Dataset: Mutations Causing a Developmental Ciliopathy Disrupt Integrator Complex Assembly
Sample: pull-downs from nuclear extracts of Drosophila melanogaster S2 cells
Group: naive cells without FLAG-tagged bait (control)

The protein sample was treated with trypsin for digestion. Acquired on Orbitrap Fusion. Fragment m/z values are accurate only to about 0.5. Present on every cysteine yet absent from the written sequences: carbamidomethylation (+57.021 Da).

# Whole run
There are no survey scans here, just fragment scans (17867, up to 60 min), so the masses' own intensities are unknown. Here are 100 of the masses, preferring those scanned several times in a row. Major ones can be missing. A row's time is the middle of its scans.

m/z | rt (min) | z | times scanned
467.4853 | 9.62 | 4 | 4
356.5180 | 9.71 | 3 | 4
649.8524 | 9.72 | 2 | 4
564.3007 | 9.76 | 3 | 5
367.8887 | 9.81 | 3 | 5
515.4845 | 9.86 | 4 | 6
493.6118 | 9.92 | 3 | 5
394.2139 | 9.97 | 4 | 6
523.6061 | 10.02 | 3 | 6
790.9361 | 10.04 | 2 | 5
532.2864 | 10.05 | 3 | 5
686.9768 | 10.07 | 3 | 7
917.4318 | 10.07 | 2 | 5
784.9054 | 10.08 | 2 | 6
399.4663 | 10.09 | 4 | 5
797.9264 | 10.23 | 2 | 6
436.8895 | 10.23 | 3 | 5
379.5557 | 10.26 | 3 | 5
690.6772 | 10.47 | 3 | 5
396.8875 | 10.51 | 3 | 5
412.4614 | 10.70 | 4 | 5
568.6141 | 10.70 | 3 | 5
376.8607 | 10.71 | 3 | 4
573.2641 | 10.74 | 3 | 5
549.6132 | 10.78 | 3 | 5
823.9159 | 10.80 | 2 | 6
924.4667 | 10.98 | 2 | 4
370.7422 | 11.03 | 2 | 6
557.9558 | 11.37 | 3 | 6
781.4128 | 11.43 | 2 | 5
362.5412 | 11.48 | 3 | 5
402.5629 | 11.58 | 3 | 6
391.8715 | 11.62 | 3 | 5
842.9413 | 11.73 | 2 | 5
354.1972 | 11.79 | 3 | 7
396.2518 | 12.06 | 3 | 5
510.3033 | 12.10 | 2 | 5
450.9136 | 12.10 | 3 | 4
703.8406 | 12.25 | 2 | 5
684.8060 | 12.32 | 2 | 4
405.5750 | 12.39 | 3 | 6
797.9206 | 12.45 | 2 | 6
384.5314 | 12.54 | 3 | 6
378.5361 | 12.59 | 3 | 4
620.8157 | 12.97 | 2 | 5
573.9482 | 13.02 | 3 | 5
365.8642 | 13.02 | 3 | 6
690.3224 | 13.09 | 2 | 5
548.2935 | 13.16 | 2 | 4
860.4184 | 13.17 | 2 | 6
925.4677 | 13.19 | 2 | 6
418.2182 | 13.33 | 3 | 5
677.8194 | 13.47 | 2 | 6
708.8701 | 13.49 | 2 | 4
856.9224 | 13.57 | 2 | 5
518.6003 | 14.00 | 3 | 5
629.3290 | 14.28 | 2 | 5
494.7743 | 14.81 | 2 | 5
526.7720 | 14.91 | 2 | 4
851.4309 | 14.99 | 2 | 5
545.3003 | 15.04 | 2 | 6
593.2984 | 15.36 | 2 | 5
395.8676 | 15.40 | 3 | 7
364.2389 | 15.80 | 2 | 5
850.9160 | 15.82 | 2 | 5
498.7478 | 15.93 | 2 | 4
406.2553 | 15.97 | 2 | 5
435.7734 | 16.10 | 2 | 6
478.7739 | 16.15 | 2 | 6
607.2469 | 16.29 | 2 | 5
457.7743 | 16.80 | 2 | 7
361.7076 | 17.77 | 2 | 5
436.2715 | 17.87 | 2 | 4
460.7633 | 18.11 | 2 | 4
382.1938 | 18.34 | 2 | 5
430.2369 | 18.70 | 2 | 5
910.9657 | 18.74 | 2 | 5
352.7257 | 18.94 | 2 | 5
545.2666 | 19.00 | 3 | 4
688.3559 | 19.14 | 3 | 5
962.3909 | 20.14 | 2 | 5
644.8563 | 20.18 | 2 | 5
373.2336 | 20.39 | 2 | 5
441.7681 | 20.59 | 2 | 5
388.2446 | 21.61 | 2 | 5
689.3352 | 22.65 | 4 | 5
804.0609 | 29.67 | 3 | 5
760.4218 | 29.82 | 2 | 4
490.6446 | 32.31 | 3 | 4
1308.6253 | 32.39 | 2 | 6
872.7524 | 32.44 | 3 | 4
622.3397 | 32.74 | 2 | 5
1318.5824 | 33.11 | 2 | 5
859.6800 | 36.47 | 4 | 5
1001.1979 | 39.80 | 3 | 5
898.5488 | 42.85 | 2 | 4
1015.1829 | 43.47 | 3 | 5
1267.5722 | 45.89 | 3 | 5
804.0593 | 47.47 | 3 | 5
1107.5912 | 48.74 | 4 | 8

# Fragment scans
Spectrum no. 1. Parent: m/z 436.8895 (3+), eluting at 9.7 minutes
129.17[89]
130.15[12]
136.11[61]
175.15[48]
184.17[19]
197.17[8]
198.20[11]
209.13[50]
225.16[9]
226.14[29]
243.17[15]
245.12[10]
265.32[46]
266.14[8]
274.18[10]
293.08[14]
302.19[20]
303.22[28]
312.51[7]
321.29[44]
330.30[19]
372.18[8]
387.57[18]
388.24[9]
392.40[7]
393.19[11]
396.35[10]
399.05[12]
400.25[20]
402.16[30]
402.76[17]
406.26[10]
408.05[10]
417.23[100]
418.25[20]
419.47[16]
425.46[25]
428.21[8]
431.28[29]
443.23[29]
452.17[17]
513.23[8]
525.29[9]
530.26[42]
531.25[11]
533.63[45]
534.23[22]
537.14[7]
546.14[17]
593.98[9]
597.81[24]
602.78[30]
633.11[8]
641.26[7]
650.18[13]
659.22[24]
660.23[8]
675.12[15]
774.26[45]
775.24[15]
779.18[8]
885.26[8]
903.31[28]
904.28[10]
Peak annotations: 136.11 -> immonium Y, 175.15 -> y1+, 209.13 -> y3++, 225.16 -> b2-H2O+, 226.14 -> b2-NH3+, 243.17 -> b2+, 303.22 -> y2+, 330.30 -> y5++, 387.57 -> y6++, 399.05 -> y9+++ or y3-H2O+, 406.26 -> b3+, 417.23 -> y3+, 418.25 -> y3+ iso1, 452.17 -> y7++, 513.23 -> y4-NH3+, 530.26 -> y4+, 531.25 -> y4+ iso1, 533.63 -> y8++, 597.81 -> y9++, 633.11 -> b5-NH3+, 641.26 -> y5-H2O+, 650.18 -> b5+, 659.22 -> y5+, 660.23 -> y5+ iso1, 774.26 -> y6+, 775.24 -> y6+ iso1, 779.18 -> b6+, 885.26 -> y7-H2O+, 903.31 -> y7+, 904.28 -> y7+ iso1
Hits: {"NKYEDEINKR": "99%"}

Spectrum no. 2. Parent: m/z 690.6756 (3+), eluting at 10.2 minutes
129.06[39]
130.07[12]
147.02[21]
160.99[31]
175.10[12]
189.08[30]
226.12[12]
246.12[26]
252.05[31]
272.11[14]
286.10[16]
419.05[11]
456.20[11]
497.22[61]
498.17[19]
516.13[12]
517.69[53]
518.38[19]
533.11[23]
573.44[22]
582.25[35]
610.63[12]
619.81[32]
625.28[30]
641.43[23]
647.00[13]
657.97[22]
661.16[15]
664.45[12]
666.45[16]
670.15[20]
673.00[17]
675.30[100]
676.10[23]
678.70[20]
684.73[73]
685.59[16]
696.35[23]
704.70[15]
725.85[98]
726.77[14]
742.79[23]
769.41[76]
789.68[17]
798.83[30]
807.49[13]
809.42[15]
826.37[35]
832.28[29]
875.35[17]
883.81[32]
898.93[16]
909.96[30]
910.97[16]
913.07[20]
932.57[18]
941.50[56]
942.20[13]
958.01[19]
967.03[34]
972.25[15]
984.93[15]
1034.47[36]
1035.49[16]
Peak annotations: 160.99 -> a2+, 175.10 -> y1+, 189.08 -> b2+, 272.11 -> y2+, 286.10 -> b3-H2O+, 419.05 -> b4+, 497.22 -> y4+, 498.17 -> y4+ iso1, 516.13 -> b5-NH3+, 517.69 -> y9++, 533.11 -> b5+, 582.25 -> y10++, 625.28 -> y5+, 647.00 -> y11++, 675.30 -> y12++, 678.70 -> b13-H2O++, 684.73 -> p-H2O+++, 696.35 -> y6+, 725.85 -> y13++, 769.41 -> y14++, 809.42 -> y7+, 826.37 -> y15++, 883.81 -> y16++, 941.50 -> y17++, 984.93 -> y18++, 1034.47 -> y9+, 1035.49 -> y9+ iso1
Hits: {"TSDDNSTGEEPQLAKPKPR": "99%"}

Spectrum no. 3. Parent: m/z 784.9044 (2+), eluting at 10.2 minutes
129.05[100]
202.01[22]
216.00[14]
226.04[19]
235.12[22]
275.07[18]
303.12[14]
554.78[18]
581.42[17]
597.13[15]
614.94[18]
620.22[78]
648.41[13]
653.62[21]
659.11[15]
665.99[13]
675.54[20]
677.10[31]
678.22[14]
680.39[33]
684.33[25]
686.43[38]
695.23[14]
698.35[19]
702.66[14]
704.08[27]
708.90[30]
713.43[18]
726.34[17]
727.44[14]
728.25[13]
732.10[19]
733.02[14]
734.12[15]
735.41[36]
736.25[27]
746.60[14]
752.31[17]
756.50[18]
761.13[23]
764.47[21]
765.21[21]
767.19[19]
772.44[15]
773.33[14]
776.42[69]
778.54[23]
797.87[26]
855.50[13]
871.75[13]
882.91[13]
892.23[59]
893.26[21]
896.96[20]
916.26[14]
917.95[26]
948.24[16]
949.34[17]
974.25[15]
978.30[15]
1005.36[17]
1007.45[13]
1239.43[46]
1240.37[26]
Peak annotations: 129.05 -> y1-H2O+, 202.01 -> b2+, 275.07 -> y3+, 620.22 -> y12++, 659.11 -> b6-H2O+, 677.10 -> b6+, 678.22 -> b6+ iso1, 684.33 -> y13++, 892.23 -> y9+, 893.26 -> y9+ iso1, 978.30 -> b9+, 1005.36 -> y10+, 1239.43 -> y12+, 1240.37 -> y12+ iso1
Hits: {"NSKPHISVDTSQGAK": "99%"}

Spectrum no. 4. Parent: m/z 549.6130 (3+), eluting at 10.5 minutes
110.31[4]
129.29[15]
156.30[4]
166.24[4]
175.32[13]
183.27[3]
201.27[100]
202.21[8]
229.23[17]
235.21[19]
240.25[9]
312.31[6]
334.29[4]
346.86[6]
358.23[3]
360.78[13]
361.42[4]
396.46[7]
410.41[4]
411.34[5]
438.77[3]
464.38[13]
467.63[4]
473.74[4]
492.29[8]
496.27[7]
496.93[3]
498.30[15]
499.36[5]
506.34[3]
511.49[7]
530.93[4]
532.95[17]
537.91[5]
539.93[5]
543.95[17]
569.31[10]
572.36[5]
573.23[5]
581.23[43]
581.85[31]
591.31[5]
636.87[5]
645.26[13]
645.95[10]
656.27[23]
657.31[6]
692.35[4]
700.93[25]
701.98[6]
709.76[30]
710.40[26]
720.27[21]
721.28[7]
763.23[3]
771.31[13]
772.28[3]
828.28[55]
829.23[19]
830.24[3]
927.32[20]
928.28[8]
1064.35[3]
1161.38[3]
Peak annotations: 175.32 -> y1+, 201.27 -> a2+, 229.23 -> b2+, 312.31 -> y2+, 358.23 -> b3+, 360.78 -> b6++, 410.41 -> b7++, 411.34 -> y3+, 438.77 -> b8++, 464.38 -> y9++, 496.27 -> b9++, 498.30 -> y4+, 499.36 -> y4+ iso1, 532.95 -> y10++, 539.93 -> b10++, 543.95 -> p-H2O+++, 569.31 -> y5+, 581.23 -> y11++, 645.26 -> y12++, 656.27 -> y6+, 657.31 -> y6+ iso1, 700.93 -> y13-H2O++, 709.76 -> y13++, 720.27 -> b6+, 721.28 -> b6+ iso1, 771.31 -> y7+, 772.28 -> y7+ iso1, 828.28 -> y8+, 829.23 -> y8+ iso1, 927.32 -> y9+, 928.28 -> y9+ iso1, 1064.35 -> y10+, 1161.38 -> y11+
Hits: {"DIEKPHVGDSASVHR": "99%"}

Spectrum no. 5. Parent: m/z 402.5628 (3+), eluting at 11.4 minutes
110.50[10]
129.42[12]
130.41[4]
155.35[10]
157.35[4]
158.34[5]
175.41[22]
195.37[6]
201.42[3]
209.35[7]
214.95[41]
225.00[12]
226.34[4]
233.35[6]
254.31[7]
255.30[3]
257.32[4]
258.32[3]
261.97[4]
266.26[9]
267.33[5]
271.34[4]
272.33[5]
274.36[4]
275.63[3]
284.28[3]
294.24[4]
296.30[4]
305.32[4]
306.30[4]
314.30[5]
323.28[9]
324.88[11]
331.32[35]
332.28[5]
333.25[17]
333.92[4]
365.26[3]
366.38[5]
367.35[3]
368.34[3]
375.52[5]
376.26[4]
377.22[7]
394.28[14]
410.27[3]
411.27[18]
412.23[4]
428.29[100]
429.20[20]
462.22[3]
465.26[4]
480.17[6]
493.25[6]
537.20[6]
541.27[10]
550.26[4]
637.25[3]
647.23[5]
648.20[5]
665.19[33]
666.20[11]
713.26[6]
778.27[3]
Peak annotations: 175.41 -> y1+, 214.95 -> y4++, 274.36 -> y2+, 323.28 -> b3+, 331.32 -> y3+, 333.25 -> b7++, 376.26 -> b4-H2O+, 394.28 -> b4+, 411.27 -> y4-NH3+, 412.23 -> y4-NH3+ iso1, 428.29 -> y4+, 429.20 -> y4+ iso1, 493.25 -> b5+, 541.27 -> y5+, 550.26 -> b6+, 665.19 -> b7+, 666.20 -> b7+ iso1
Hits: {"KGHAVGDIPGVR": "99%"}

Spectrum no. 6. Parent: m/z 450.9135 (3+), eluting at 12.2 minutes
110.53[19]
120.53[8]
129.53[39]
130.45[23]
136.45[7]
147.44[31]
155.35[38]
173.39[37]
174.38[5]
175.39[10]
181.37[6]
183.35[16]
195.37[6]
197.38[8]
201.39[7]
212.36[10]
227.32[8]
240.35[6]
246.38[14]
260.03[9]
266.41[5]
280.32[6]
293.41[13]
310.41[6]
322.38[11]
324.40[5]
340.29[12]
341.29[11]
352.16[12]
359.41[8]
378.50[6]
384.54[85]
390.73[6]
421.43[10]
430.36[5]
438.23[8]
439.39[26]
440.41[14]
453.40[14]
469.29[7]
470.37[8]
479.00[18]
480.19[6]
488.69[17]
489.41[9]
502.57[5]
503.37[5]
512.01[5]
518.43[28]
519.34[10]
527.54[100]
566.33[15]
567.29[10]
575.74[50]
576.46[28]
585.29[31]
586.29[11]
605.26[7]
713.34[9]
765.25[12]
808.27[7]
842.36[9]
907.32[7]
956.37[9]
Peak annotations: 147.44 -> y1+, 173.39 -> a2+, 183.35 -> b2-H2O+, 201.39 -> b2+, 246.38 -> y2+, 280.32 -> b3-H2O+, 293.41 -> y5++, 352.16 -> y9+++, 359.41 -> y3+, 479.00 -> y8++, 488.69 -> y4+ or b9-NH3++, 527.54 -> y9++, 575.74 -> y10++, 585.29 -> y5+, 586.29 -> y5+ iso1
Hits: {"EAPPNEKPEIVK": "99%"}

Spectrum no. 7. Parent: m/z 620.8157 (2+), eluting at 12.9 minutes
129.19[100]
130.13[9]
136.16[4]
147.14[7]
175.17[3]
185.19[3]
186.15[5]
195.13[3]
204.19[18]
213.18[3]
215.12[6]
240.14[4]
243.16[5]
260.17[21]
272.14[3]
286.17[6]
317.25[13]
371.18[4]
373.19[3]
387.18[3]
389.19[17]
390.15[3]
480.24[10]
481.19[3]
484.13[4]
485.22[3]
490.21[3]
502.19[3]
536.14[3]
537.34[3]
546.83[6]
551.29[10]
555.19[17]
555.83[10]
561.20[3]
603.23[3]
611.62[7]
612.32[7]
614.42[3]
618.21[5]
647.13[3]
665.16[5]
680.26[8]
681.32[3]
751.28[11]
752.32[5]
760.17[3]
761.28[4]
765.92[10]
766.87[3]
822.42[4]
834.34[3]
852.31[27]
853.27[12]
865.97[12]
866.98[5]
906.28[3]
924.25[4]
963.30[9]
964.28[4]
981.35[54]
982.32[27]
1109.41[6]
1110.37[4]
Peak annotations: 129.19 -> y1-H2O+, 136.16 -> immonium Y, 147.14 -> y1+, 186.15 -> y2-H2O+, 204.19 -> y2+, 243.16 -> b2-NH3+, 260.17 -> b2+, 317.25 -> y3+, 371.18 -> b3-H2O+, 389.19 -> b3+, 390.15 -> b3+ iso1, 480.24 -> y4+, 481.19 -> y4+ iso1, 490.21 -> b4+, 551.29 -> y5+, 555.19 -> y10++, 561.20 -> b5+, 680.26 -> y6+, 681.32 -> y6+ iso1, 751.28 -> y7+, 752.32 -> y7+ iso1, 761.28 -> b7+, 834.34 -> y8-H2O+, 852.31 -> y8+, 853.27 -> y8+ iso1, 906.28 -> b8-H2O+, 924.25 -> b8+, 963.30 -> y9-H2O+, 964.28 -> y9-H2O+ iso1, 981.35 -> y9+, 982.32 -> y9+ iso1, 1109.41 -> y10+, 1110.37 -> y10+ iso1
Hits: {"MKETAEAYLGK": "99%"}

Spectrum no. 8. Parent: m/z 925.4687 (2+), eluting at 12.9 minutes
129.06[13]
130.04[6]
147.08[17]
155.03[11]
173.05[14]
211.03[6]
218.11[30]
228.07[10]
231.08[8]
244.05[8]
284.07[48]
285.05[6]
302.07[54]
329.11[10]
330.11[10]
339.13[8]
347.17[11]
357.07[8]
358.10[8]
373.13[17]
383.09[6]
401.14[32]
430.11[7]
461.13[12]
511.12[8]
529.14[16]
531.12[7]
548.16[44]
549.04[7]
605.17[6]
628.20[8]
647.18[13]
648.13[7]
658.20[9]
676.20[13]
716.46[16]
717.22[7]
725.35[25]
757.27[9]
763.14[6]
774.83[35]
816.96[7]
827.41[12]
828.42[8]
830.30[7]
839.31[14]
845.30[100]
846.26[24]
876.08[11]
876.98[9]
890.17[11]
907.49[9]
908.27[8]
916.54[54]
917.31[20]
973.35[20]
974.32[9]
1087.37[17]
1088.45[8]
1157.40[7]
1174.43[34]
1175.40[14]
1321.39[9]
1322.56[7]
Peak annotations: 129.06 -> y1-H2O+, 147.08 -> y1+, 155.03 -> b2-H2O+, 173.05 -> b2+, 218.11 -> y2+, 284.07 -> b3-H2O+, 302.07 -> b3+, 329.11 -> y3-H2O+, 330.11 -> y3-NH3+, 347.17 -> y3+, 373.13 -> a4+, 383.09 -> b4-H2O+, 401.14 -> b4+, 461.13 -> y4+, 511.12 -> b5-H2O+, 529.14 -> b5+, 531.12 -> y5-NH3+, 548.16 -> y5+, 549.04 -> y5+ iso1, 647.18 -> y6+, 658.20 -> b6-H2O+, 676.20 -> b6+, 716.46 -> y13-H2O++, 725.35 -> y13++, 763.14 -> b7+, 774.83 -> y14++, 816.96 -> b15++, 830.30 -> y15-H2O++, 839.31 -> y15++, 845.30 -> y8+, 846.26 -> y8+ iso1, 890.17 -> y16++, 916.54 -> p-H2O++, 973.35 -> y9+, 974.32 -> y9+ iso1, 1087.37 -> y10+, 1088.45 -> y10+ iso1, 1157.40 -> y11-NH3+, 1174.43 -> y11+, 1175.40 -> y11+ iso1
Hits: {"ATEVQFSNKPTVSNEAK": "99%"}

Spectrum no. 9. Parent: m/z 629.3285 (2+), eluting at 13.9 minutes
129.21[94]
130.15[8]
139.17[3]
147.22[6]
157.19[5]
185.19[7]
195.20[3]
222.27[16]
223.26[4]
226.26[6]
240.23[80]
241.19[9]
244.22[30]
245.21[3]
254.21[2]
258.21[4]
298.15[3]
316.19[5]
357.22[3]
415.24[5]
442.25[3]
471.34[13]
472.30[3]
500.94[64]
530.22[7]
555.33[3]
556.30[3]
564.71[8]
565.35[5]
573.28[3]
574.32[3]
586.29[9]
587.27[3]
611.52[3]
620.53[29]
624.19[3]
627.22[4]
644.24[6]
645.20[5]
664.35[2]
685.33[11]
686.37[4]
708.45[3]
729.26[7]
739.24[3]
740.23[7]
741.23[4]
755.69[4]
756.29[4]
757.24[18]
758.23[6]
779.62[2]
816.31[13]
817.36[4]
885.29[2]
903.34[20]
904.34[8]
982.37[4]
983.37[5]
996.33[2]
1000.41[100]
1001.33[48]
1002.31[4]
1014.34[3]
Peak annotations: 129.21 -> y1-H2O+, 147.22 -> y1+, 240.23 -> b2-H2O+, 244.22 -> y2+, 258.21 -> b2+, 357.22 -> y3+, 442.25 -> b4+, 471.34 -> y4+, 472.30 -> y4+ iso1, 500.94 -> y9++, 555.33 -> b5-H2O+, 564.71 -> y10++, 573.28 -> b5+, 586.29 -> y5+, 587.27 -> y5+ iso1, 620.53 -> p-H2O++, 685.33 -> y6+, 686.37 -> y6+ iso1, 816.31 -> y7+, 817.36 -> y7+ iso1, 903.34 -> y8+, 904.34 -> y8+ iso1, 982.37 -> y9-H2O+, 983.37 -> y9-NH3+, 1000.41 -> y9+, 1001.33 -> y9+ iso1, 1014.34 -> b9+
Hits: {"EKPSMVDNLPK": "99%"}

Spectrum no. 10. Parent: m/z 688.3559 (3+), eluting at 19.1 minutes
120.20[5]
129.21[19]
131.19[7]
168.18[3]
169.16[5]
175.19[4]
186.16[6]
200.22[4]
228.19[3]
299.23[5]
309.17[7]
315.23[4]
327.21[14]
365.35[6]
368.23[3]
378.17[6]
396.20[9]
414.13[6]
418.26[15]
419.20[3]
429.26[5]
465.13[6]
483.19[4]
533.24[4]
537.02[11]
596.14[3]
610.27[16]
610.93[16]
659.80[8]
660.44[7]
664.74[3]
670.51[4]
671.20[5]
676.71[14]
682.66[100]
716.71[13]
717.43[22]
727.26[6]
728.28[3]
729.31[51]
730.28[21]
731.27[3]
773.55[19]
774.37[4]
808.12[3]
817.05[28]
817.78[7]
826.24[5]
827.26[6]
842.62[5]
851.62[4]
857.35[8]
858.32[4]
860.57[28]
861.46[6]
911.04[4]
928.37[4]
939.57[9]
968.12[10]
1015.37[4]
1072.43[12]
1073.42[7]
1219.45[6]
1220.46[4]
Peak annotations: 120.20 -> immonium F, 175.19 -> y1+, 186.16 -> b2+, 414.13 -> b5-NH3+, 418.26 -> y4+, 419.20 -> y4+ iso1, 429.26 -> y8++, 533.24 -> y5+, 537.02 -> y11++, 610.27 -> y12++, 659.80 -> y13++, 682.66 -> p-H2O+++, 716.71 -> y14++ or b15++, 727.26 -> b8-H2O+, 729.31 -> y7+, 730.28 -> y7+ iso1, 773.55 -> y15++, 817.05 -> y16++, 826.24 -> b9-H2O+, 827.26 -> b9-NH3+, 857.35 -> y8+, 858.32 -> y8+ iso1, 860.57 -> y17++, 911.04 -> y18++, 928.37 -> y9+, 939.57 -> y19++, 968.12 -> y20++, 1015.37 -> y10+, 1072.43 -> y11+, 1073.42 -> y11+ iso1, 1219.45 -> y12+, 1220.46 -> y12+ iso1
Hits: {"QGGTSSLNVFGSAKPVDTAAR": "99%"}

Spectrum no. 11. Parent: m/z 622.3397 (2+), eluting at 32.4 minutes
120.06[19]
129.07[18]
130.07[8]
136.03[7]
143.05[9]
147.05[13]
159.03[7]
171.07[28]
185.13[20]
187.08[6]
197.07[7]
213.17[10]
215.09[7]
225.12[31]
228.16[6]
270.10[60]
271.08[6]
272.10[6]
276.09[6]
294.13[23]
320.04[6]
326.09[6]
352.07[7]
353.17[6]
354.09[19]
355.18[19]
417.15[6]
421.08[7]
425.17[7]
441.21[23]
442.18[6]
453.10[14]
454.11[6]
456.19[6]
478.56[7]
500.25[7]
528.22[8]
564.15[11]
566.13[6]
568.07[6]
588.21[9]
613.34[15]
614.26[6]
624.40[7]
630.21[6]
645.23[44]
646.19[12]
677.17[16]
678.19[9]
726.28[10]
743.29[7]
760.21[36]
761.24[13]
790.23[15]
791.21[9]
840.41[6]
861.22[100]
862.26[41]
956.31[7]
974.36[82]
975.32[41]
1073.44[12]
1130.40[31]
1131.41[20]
Peak annotations: 120.06 -> immonium F, 129.07 -> y1-H2O+, 143.05 -> a2+, 147.05 -> y1+, 171.07 -> b2+, 270.10 -> b3+, 276.09 -> y2-H2O+, 294.13 -> y2+, 441.21 -> y3+, 442.18 -> y3+ iso1, 456.19 -> a5+, 528.22 -> y9-H2O++, 588.21 -> y4+, 613.34 -> p-H2O++, 645.23 -> y5+, 646.19 -> y5+ iso1, 743.29 -> y6-NH3+, 760.21 -> y6+, 761.24 -> y6+ iso1, 861.22 -> y7+, 862.26 -> y7+ iso1, 956.31 -> y8-H2O+, 974.36 -> y8+, 975.32 -> y8+ iso1, 1073.44 -> y9+, 1130.40 -> y10+, 1131.41 -> y10+ iso1
Hits: {"LGVLTDGFFFK": "99%"}

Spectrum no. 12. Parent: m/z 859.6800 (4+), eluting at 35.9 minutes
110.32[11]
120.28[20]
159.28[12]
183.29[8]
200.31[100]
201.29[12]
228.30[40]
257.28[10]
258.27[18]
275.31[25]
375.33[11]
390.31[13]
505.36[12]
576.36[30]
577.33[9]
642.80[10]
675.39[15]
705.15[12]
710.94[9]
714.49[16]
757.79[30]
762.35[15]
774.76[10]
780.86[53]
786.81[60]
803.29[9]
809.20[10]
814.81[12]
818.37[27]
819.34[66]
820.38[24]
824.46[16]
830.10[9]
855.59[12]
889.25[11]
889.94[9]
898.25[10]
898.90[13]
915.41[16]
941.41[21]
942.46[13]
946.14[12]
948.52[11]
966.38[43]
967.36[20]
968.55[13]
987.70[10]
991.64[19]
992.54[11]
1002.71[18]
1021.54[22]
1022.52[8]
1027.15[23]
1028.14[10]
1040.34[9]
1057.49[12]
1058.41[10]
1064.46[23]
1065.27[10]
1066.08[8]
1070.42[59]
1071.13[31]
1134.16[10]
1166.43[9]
Peak annotations: 120.28 -> immonium F, 159.28 -> immonium W, 200.31 -> a2+, 228.30 -> b2+, 257.28 -> y2-H2O+, 275.31 -> y2+, 375.33 -> b3+, 390.31 -> y3+, 505.36 -> y4+, 576.36 -> y5+, 577.33 -> y5+ iso1, 642.80 -> b12++, 675.39 -> y6+, 762.35 -> y7+, 786.81 -> b21+++, 819.34 -> y8+, 820.38 -> y8+ iso1, 824.46 -> b8-H2O+ or b22+++, 830.10 -> y15++, 855.59 -> p-H2O++++, 898.90 -> y16++, 941.41 -> b9+, 942.46 -> b9+ iso1, 946.14 -> b17++, 966.38 -> y9+, 967.36 -> y9+ iso1, 987.70 -> y27+++, 991.64 -> y17++, 1002.71 -> b18++, 1021.54 -> y28+++, 1027.15 -> y18++, 1070.42 -> y29+++, 1071.13 -> b19++, 1134.16 -> y20++, 1166.43 -> y11+
Hits: {"NIFTGHTAVVEDVAWHLLHESLFGSVADDQK": "99%"}

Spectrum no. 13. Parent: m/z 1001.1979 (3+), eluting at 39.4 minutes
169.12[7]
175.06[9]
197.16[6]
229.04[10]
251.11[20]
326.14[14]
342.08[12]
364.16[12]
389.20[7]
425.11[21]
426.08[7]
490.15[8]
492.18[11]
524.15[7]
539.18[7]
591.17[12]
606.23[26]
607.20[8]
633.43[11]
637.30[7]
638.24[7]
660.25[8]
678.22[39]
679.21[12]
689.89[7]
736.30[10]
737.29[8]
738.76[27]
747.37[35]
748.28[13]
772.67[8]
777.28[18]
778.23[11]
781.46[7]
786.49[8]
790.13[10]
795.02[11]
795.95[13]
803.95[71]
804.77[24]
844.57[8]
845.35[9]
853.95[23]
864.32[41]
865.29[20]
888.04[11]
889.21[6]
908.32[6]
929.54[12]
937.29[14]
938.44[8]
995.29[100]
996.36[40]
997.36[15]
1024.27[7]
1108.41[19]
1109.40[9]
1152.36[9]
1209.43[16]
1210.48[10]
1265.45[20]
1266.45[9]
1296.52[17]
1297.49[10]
Peak annotations: 175.06 -> y1+, 251.11 -> b2+, 364.16 -> b3+, 490.15 -> y4+, 492.18 -> b4+, 591.17 -> y5+, 606.23 -> b5+, 607.20 -> b5+ iso1, 633.43 -> b11++, 660.25 -> y6-H2O+, 678.22 -> y6+, 679.21 -> y6+ iso1, 738.76 -> b13-NH3++ or b13-H2O++, 747.37 -> b13++, 777.28 -> y7+, 778.23 -> y7+ iso1, 790.13 -> b7+, 803.95 -> b14++, 864.32 -> y8+, 865.29 -> y8+ iso1, 888.04 -> b16-H2O++, 937.29 -> b8+, 938.44 -> b8+ iso1, 1024.27 -> b9+, 1108.41 -> y10+, 1109.40 -> y10+ iso1, 1152.36 -> b10+, 1209.43 -> y11+, 1210.48 -> y11+ iso1, 1265.45 -> b11+, 1266.45 -> b11+ iso1, 1296.52 -> y12+, 1297.49 -> y12+ iso1
Hits: {"LHIQNPSFSQINNLVSTIMSVSTTTLR": "99%"}

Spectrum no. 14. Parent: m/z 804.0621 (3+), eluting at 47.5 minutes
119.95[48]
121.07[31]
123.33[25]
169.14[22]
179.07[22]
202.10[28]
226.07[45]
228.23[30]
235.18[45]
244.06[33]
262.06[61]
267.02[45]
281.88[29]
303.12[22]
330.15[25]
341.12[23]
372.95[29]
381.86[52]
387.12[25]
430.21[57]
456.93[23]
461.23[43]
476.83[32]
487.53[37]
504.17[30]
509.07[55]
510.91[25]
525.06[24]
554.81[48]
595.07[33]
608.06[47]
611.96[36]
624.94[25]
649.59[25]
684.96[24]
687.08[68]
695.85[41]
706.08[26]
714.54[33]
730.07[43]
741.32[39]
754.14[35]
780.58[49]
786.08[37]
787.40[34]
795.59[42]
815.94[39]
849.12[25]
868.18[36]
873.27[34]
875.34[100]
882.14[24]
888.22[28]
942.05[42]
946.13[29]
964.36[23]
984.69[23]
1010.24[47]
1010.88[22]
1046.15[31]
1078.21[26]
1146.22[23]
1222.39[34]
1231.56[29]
Peak annotations: 119.95 -> immonium F, 244.06 -> b2+, 430.21 -> y4+, 595.07 -> b11++, 611.96 -> y11++, 787.40 -> y14++, 795.59 -> y7+, 873.27 -> y16++, 1010.88 -> y19++
Hits: {"ENFSSTGNFGFGIQEHIDLGIK": "90%"}

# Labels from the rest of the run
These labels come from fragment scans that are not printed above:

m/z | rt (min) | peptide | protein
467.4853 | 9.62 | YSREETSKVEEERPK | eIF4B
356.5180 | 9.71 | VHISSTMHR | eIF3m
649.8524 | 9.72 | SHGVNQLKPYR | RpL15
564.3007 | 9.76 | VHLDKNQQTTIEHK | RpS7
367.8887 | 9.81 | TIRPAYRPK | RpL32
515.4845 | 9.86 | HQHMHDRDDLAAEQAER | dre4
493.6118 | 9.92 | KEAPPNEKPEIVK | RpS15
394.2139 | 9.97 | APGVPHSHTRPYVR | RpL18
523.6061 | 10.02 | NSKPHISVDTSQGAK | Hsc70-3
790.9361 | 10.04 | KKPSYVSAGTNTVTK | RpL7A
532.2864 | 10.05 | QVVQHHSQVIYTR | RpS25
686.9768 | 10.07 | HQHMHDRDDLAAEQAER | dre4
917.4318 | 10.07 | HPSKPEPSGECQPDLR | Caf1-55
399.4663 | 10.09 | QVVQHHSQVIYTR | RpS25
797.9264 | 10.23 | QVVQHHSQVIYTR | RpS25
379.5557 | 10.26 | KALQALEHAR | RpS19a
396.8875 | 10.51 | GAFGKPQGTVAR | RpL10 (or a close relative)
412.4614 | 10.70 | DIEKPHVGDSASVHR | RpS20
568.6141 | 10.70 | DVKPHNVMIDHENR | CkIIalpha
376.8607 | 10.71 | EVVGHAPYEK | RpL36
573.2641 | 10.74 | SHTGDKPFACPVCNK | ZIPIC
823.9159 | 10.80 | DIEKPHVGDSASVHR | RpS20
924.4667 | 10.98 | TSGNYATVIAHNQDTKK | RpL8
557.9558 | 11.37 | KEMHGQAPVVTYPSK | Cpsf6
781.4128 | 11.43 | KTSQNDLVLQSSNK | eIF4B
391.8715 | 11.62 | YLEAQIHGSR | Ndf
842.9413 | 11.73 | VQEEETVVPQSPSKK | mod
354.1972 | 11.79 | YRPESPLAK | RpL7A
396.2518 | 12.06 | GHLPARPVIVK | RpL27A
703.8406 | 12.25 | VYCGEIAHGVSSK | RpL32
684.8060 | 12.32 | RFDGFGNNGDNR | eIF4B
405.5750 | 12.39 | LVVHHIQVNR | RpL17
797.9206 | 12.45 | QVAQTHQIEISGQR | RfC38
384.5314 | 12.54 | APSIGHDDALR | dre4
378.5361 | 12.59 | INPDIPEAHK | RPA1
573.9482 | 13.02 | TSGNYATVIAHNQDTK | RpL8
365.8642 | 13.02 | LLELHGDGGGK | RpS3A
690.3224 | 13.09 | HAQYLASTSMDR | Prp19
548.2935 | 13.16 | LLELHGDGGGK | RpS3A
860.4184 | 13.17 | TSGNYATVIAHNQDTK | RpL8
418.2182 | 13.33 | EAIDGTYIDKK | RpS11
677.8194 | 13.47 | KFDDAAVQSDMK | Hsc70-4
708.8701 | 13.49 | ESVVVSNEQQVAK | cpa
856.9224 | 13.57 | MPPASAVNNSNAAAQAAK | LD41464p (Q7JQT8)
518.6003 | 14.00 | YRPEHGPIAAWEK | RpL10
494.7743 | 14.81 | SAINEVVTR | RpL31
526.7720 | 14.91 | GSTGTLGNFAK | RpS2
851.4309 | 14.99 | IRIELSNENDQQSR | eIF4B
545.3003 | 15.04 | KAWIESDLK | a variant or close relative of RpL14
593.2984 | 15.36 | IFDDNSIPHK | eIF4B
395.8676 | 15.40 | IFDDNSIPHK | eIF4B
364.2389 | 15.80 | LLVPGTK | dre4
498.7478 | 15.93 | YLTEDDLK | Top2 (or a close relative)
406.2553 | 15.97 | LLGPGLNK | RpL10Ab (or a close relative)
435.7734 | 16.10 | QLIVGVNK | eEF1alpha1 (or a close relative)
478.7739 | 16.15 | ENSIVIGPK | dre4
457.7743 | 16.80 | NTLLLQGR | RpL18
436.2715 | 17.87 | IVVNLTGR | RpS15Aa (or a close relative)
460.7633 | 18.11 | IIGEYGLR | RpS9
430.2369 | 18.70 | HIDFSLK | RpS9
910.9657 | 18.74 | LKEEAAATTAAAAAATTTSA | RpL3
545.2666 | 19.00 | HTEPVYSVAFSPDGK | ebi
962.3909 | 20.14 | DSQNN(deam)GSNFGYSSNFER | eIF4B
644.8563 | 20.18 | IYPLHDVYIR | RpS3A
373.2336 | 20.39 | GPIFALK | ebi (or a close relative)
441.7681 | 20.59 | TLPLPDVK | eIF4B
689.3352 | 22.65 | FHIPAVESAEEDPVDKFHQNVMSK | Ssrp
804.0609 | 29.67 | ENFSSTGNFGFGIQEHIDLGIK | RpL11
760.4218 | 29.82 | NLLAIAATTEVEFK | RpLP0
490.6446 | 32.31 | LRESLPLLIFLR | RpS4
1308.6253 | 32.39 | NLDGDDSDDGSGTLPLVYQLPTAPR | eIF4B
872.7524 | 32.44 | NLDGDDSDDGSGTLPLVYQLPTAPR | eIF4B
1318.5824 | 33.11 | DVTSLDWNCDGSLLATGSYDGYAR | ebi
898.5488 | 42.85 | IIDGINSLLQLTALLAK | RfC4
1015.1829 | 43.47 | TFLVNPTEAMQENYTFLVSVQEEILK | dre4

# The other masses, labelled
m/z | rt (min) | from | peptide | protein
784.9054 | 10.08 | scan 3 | NSKPHISVDTSQGAK | Hsc70-3
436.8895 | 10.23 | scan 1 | NKYEDEINKR | KRT1 of Homo sapiens (or a close relative), a contaminant
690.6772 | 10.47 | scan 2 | TSDDNSTGEEPQLAKPKPR | cindr
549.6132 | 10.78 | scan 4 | DIEKPHVGDSASVHR | RpS20
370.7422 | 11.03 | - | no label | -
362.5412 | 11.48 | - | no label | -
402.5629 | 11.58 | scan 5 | KGHAVGDIPGVR | RpS23
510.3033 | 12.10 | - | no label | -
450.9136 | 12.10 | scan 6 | EAPPNEKPEIVK | RpS15
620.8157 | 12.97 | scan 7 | MKETAEAYLGK | Hsc70-4 (or a close relative)
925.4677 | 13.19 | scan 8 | ATEVQFSNKPTVSNEAK | Tlk
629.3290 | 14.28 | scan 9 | EKPSMVDNLPK | dre4
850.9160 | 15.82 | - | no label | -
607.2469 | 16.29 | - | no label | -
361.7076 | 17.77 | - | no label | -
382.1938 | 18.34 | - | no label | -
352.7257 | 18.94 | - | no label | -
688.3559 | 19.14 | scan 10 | QGGTSSLNVFGSAKPVDTAAR | eIF4B
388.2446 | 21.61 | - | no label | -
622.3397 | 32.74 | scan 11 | LGVLTDGFFFK | Rrp40
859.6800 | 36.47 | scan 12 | NIFTGHTAVVEDVAWHLLHESLFGSVADDQK | Caf1-55
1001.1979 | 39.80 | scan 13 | LHIQNPSFSQINNLVSTIMSVSTTTLR | gammaTub23C
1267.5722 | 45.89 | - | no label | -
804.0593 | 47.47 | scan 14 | ENFSSTGNFGFGIQEHIDLGIK | RpL11
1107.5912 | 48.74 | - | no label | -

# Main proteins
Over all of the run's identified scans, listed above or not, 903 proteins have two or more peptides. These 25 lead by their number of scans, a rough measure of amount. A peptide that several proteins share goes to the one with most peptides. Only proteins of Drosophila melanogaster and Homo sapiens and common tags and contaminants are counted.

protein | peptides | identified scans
Eukaryotic initiation factor 4B (eIF4B, Q7PLL3) | 44 | 336
FACT complex subunit spt16 (dre4, Q8IRG6) | 65 | 279
FACT complex subunit Ssrp1 (Ssrp, Q05344) | 39 | 170
Cytokine-like nuclear factor N-PAC (Ndf, Q8T079) | 37 | 134
DNA topoisomerase 2 (Top2, P15348) | 64 | 125
Elongation factor 1-alpha 1 (eEF1alpha1, P08736) | 19 | 107
F-box-like/WD repeat-containing protein ebi (ebi, Q95RJ9) | 17 | 93
Heat shock 70 kDa protein cognate 4 (Hsc70-4, P11147) | 35 | 88
SANT domain protein SMRTER (Smr, Q9U4I2) | 50 | 87
Endoplasmic reticulum chaperone BiP (Hsc70-3, P29844) | 30 | 84
Tubulin beta-1 chain (betaTub56D, Q24560) | 27 | 81
Large ribosomal subunit protein eL8 (RpL7A, P46223) | 18 | 78
RNA helicase (fs(1)Yb, A0A075BHV8) | 41 | 77
SD08724p (cindr, Q7YU85) | 33 | 73
Tubulin alpha-3 chain (alphaTub84D, P06605) (or a close relative) | 23 | 70
Large ribosomal subunit protein uL2 (RpL8, Q9V3G1) | 12 | 63
Exosome complex exonuclease RRP44 (Dis3-RA, I1WYH0) | 40 | 60
Small ribosomal subunit protein eS1 (RpS3A, P55830) | 17 | 60
Small ribosomal subunit protein eS7 (RpS7, Q9VA91) | 14 | 58
Replication protein A 70 kDa DNA-binding subunit (RPA1, Q24492) | 25 | 56
Replication factor C subunit 3 (RfC38, Q7KLW6) | 23 | 56
Chromatin assembly factor 1 p55 subunit (Caf1-55, Q24572) | 22 | 56
Large ribosomal subunit protein uL1 (RpL10Ab, Q9VTP4) | 17 | 56
Eukaryotic initiation factor 4A (eIF4A, Q02748) | 23 | 55
AT24407p (Dmel\CG31974, Q9VPK3) | 18 | 53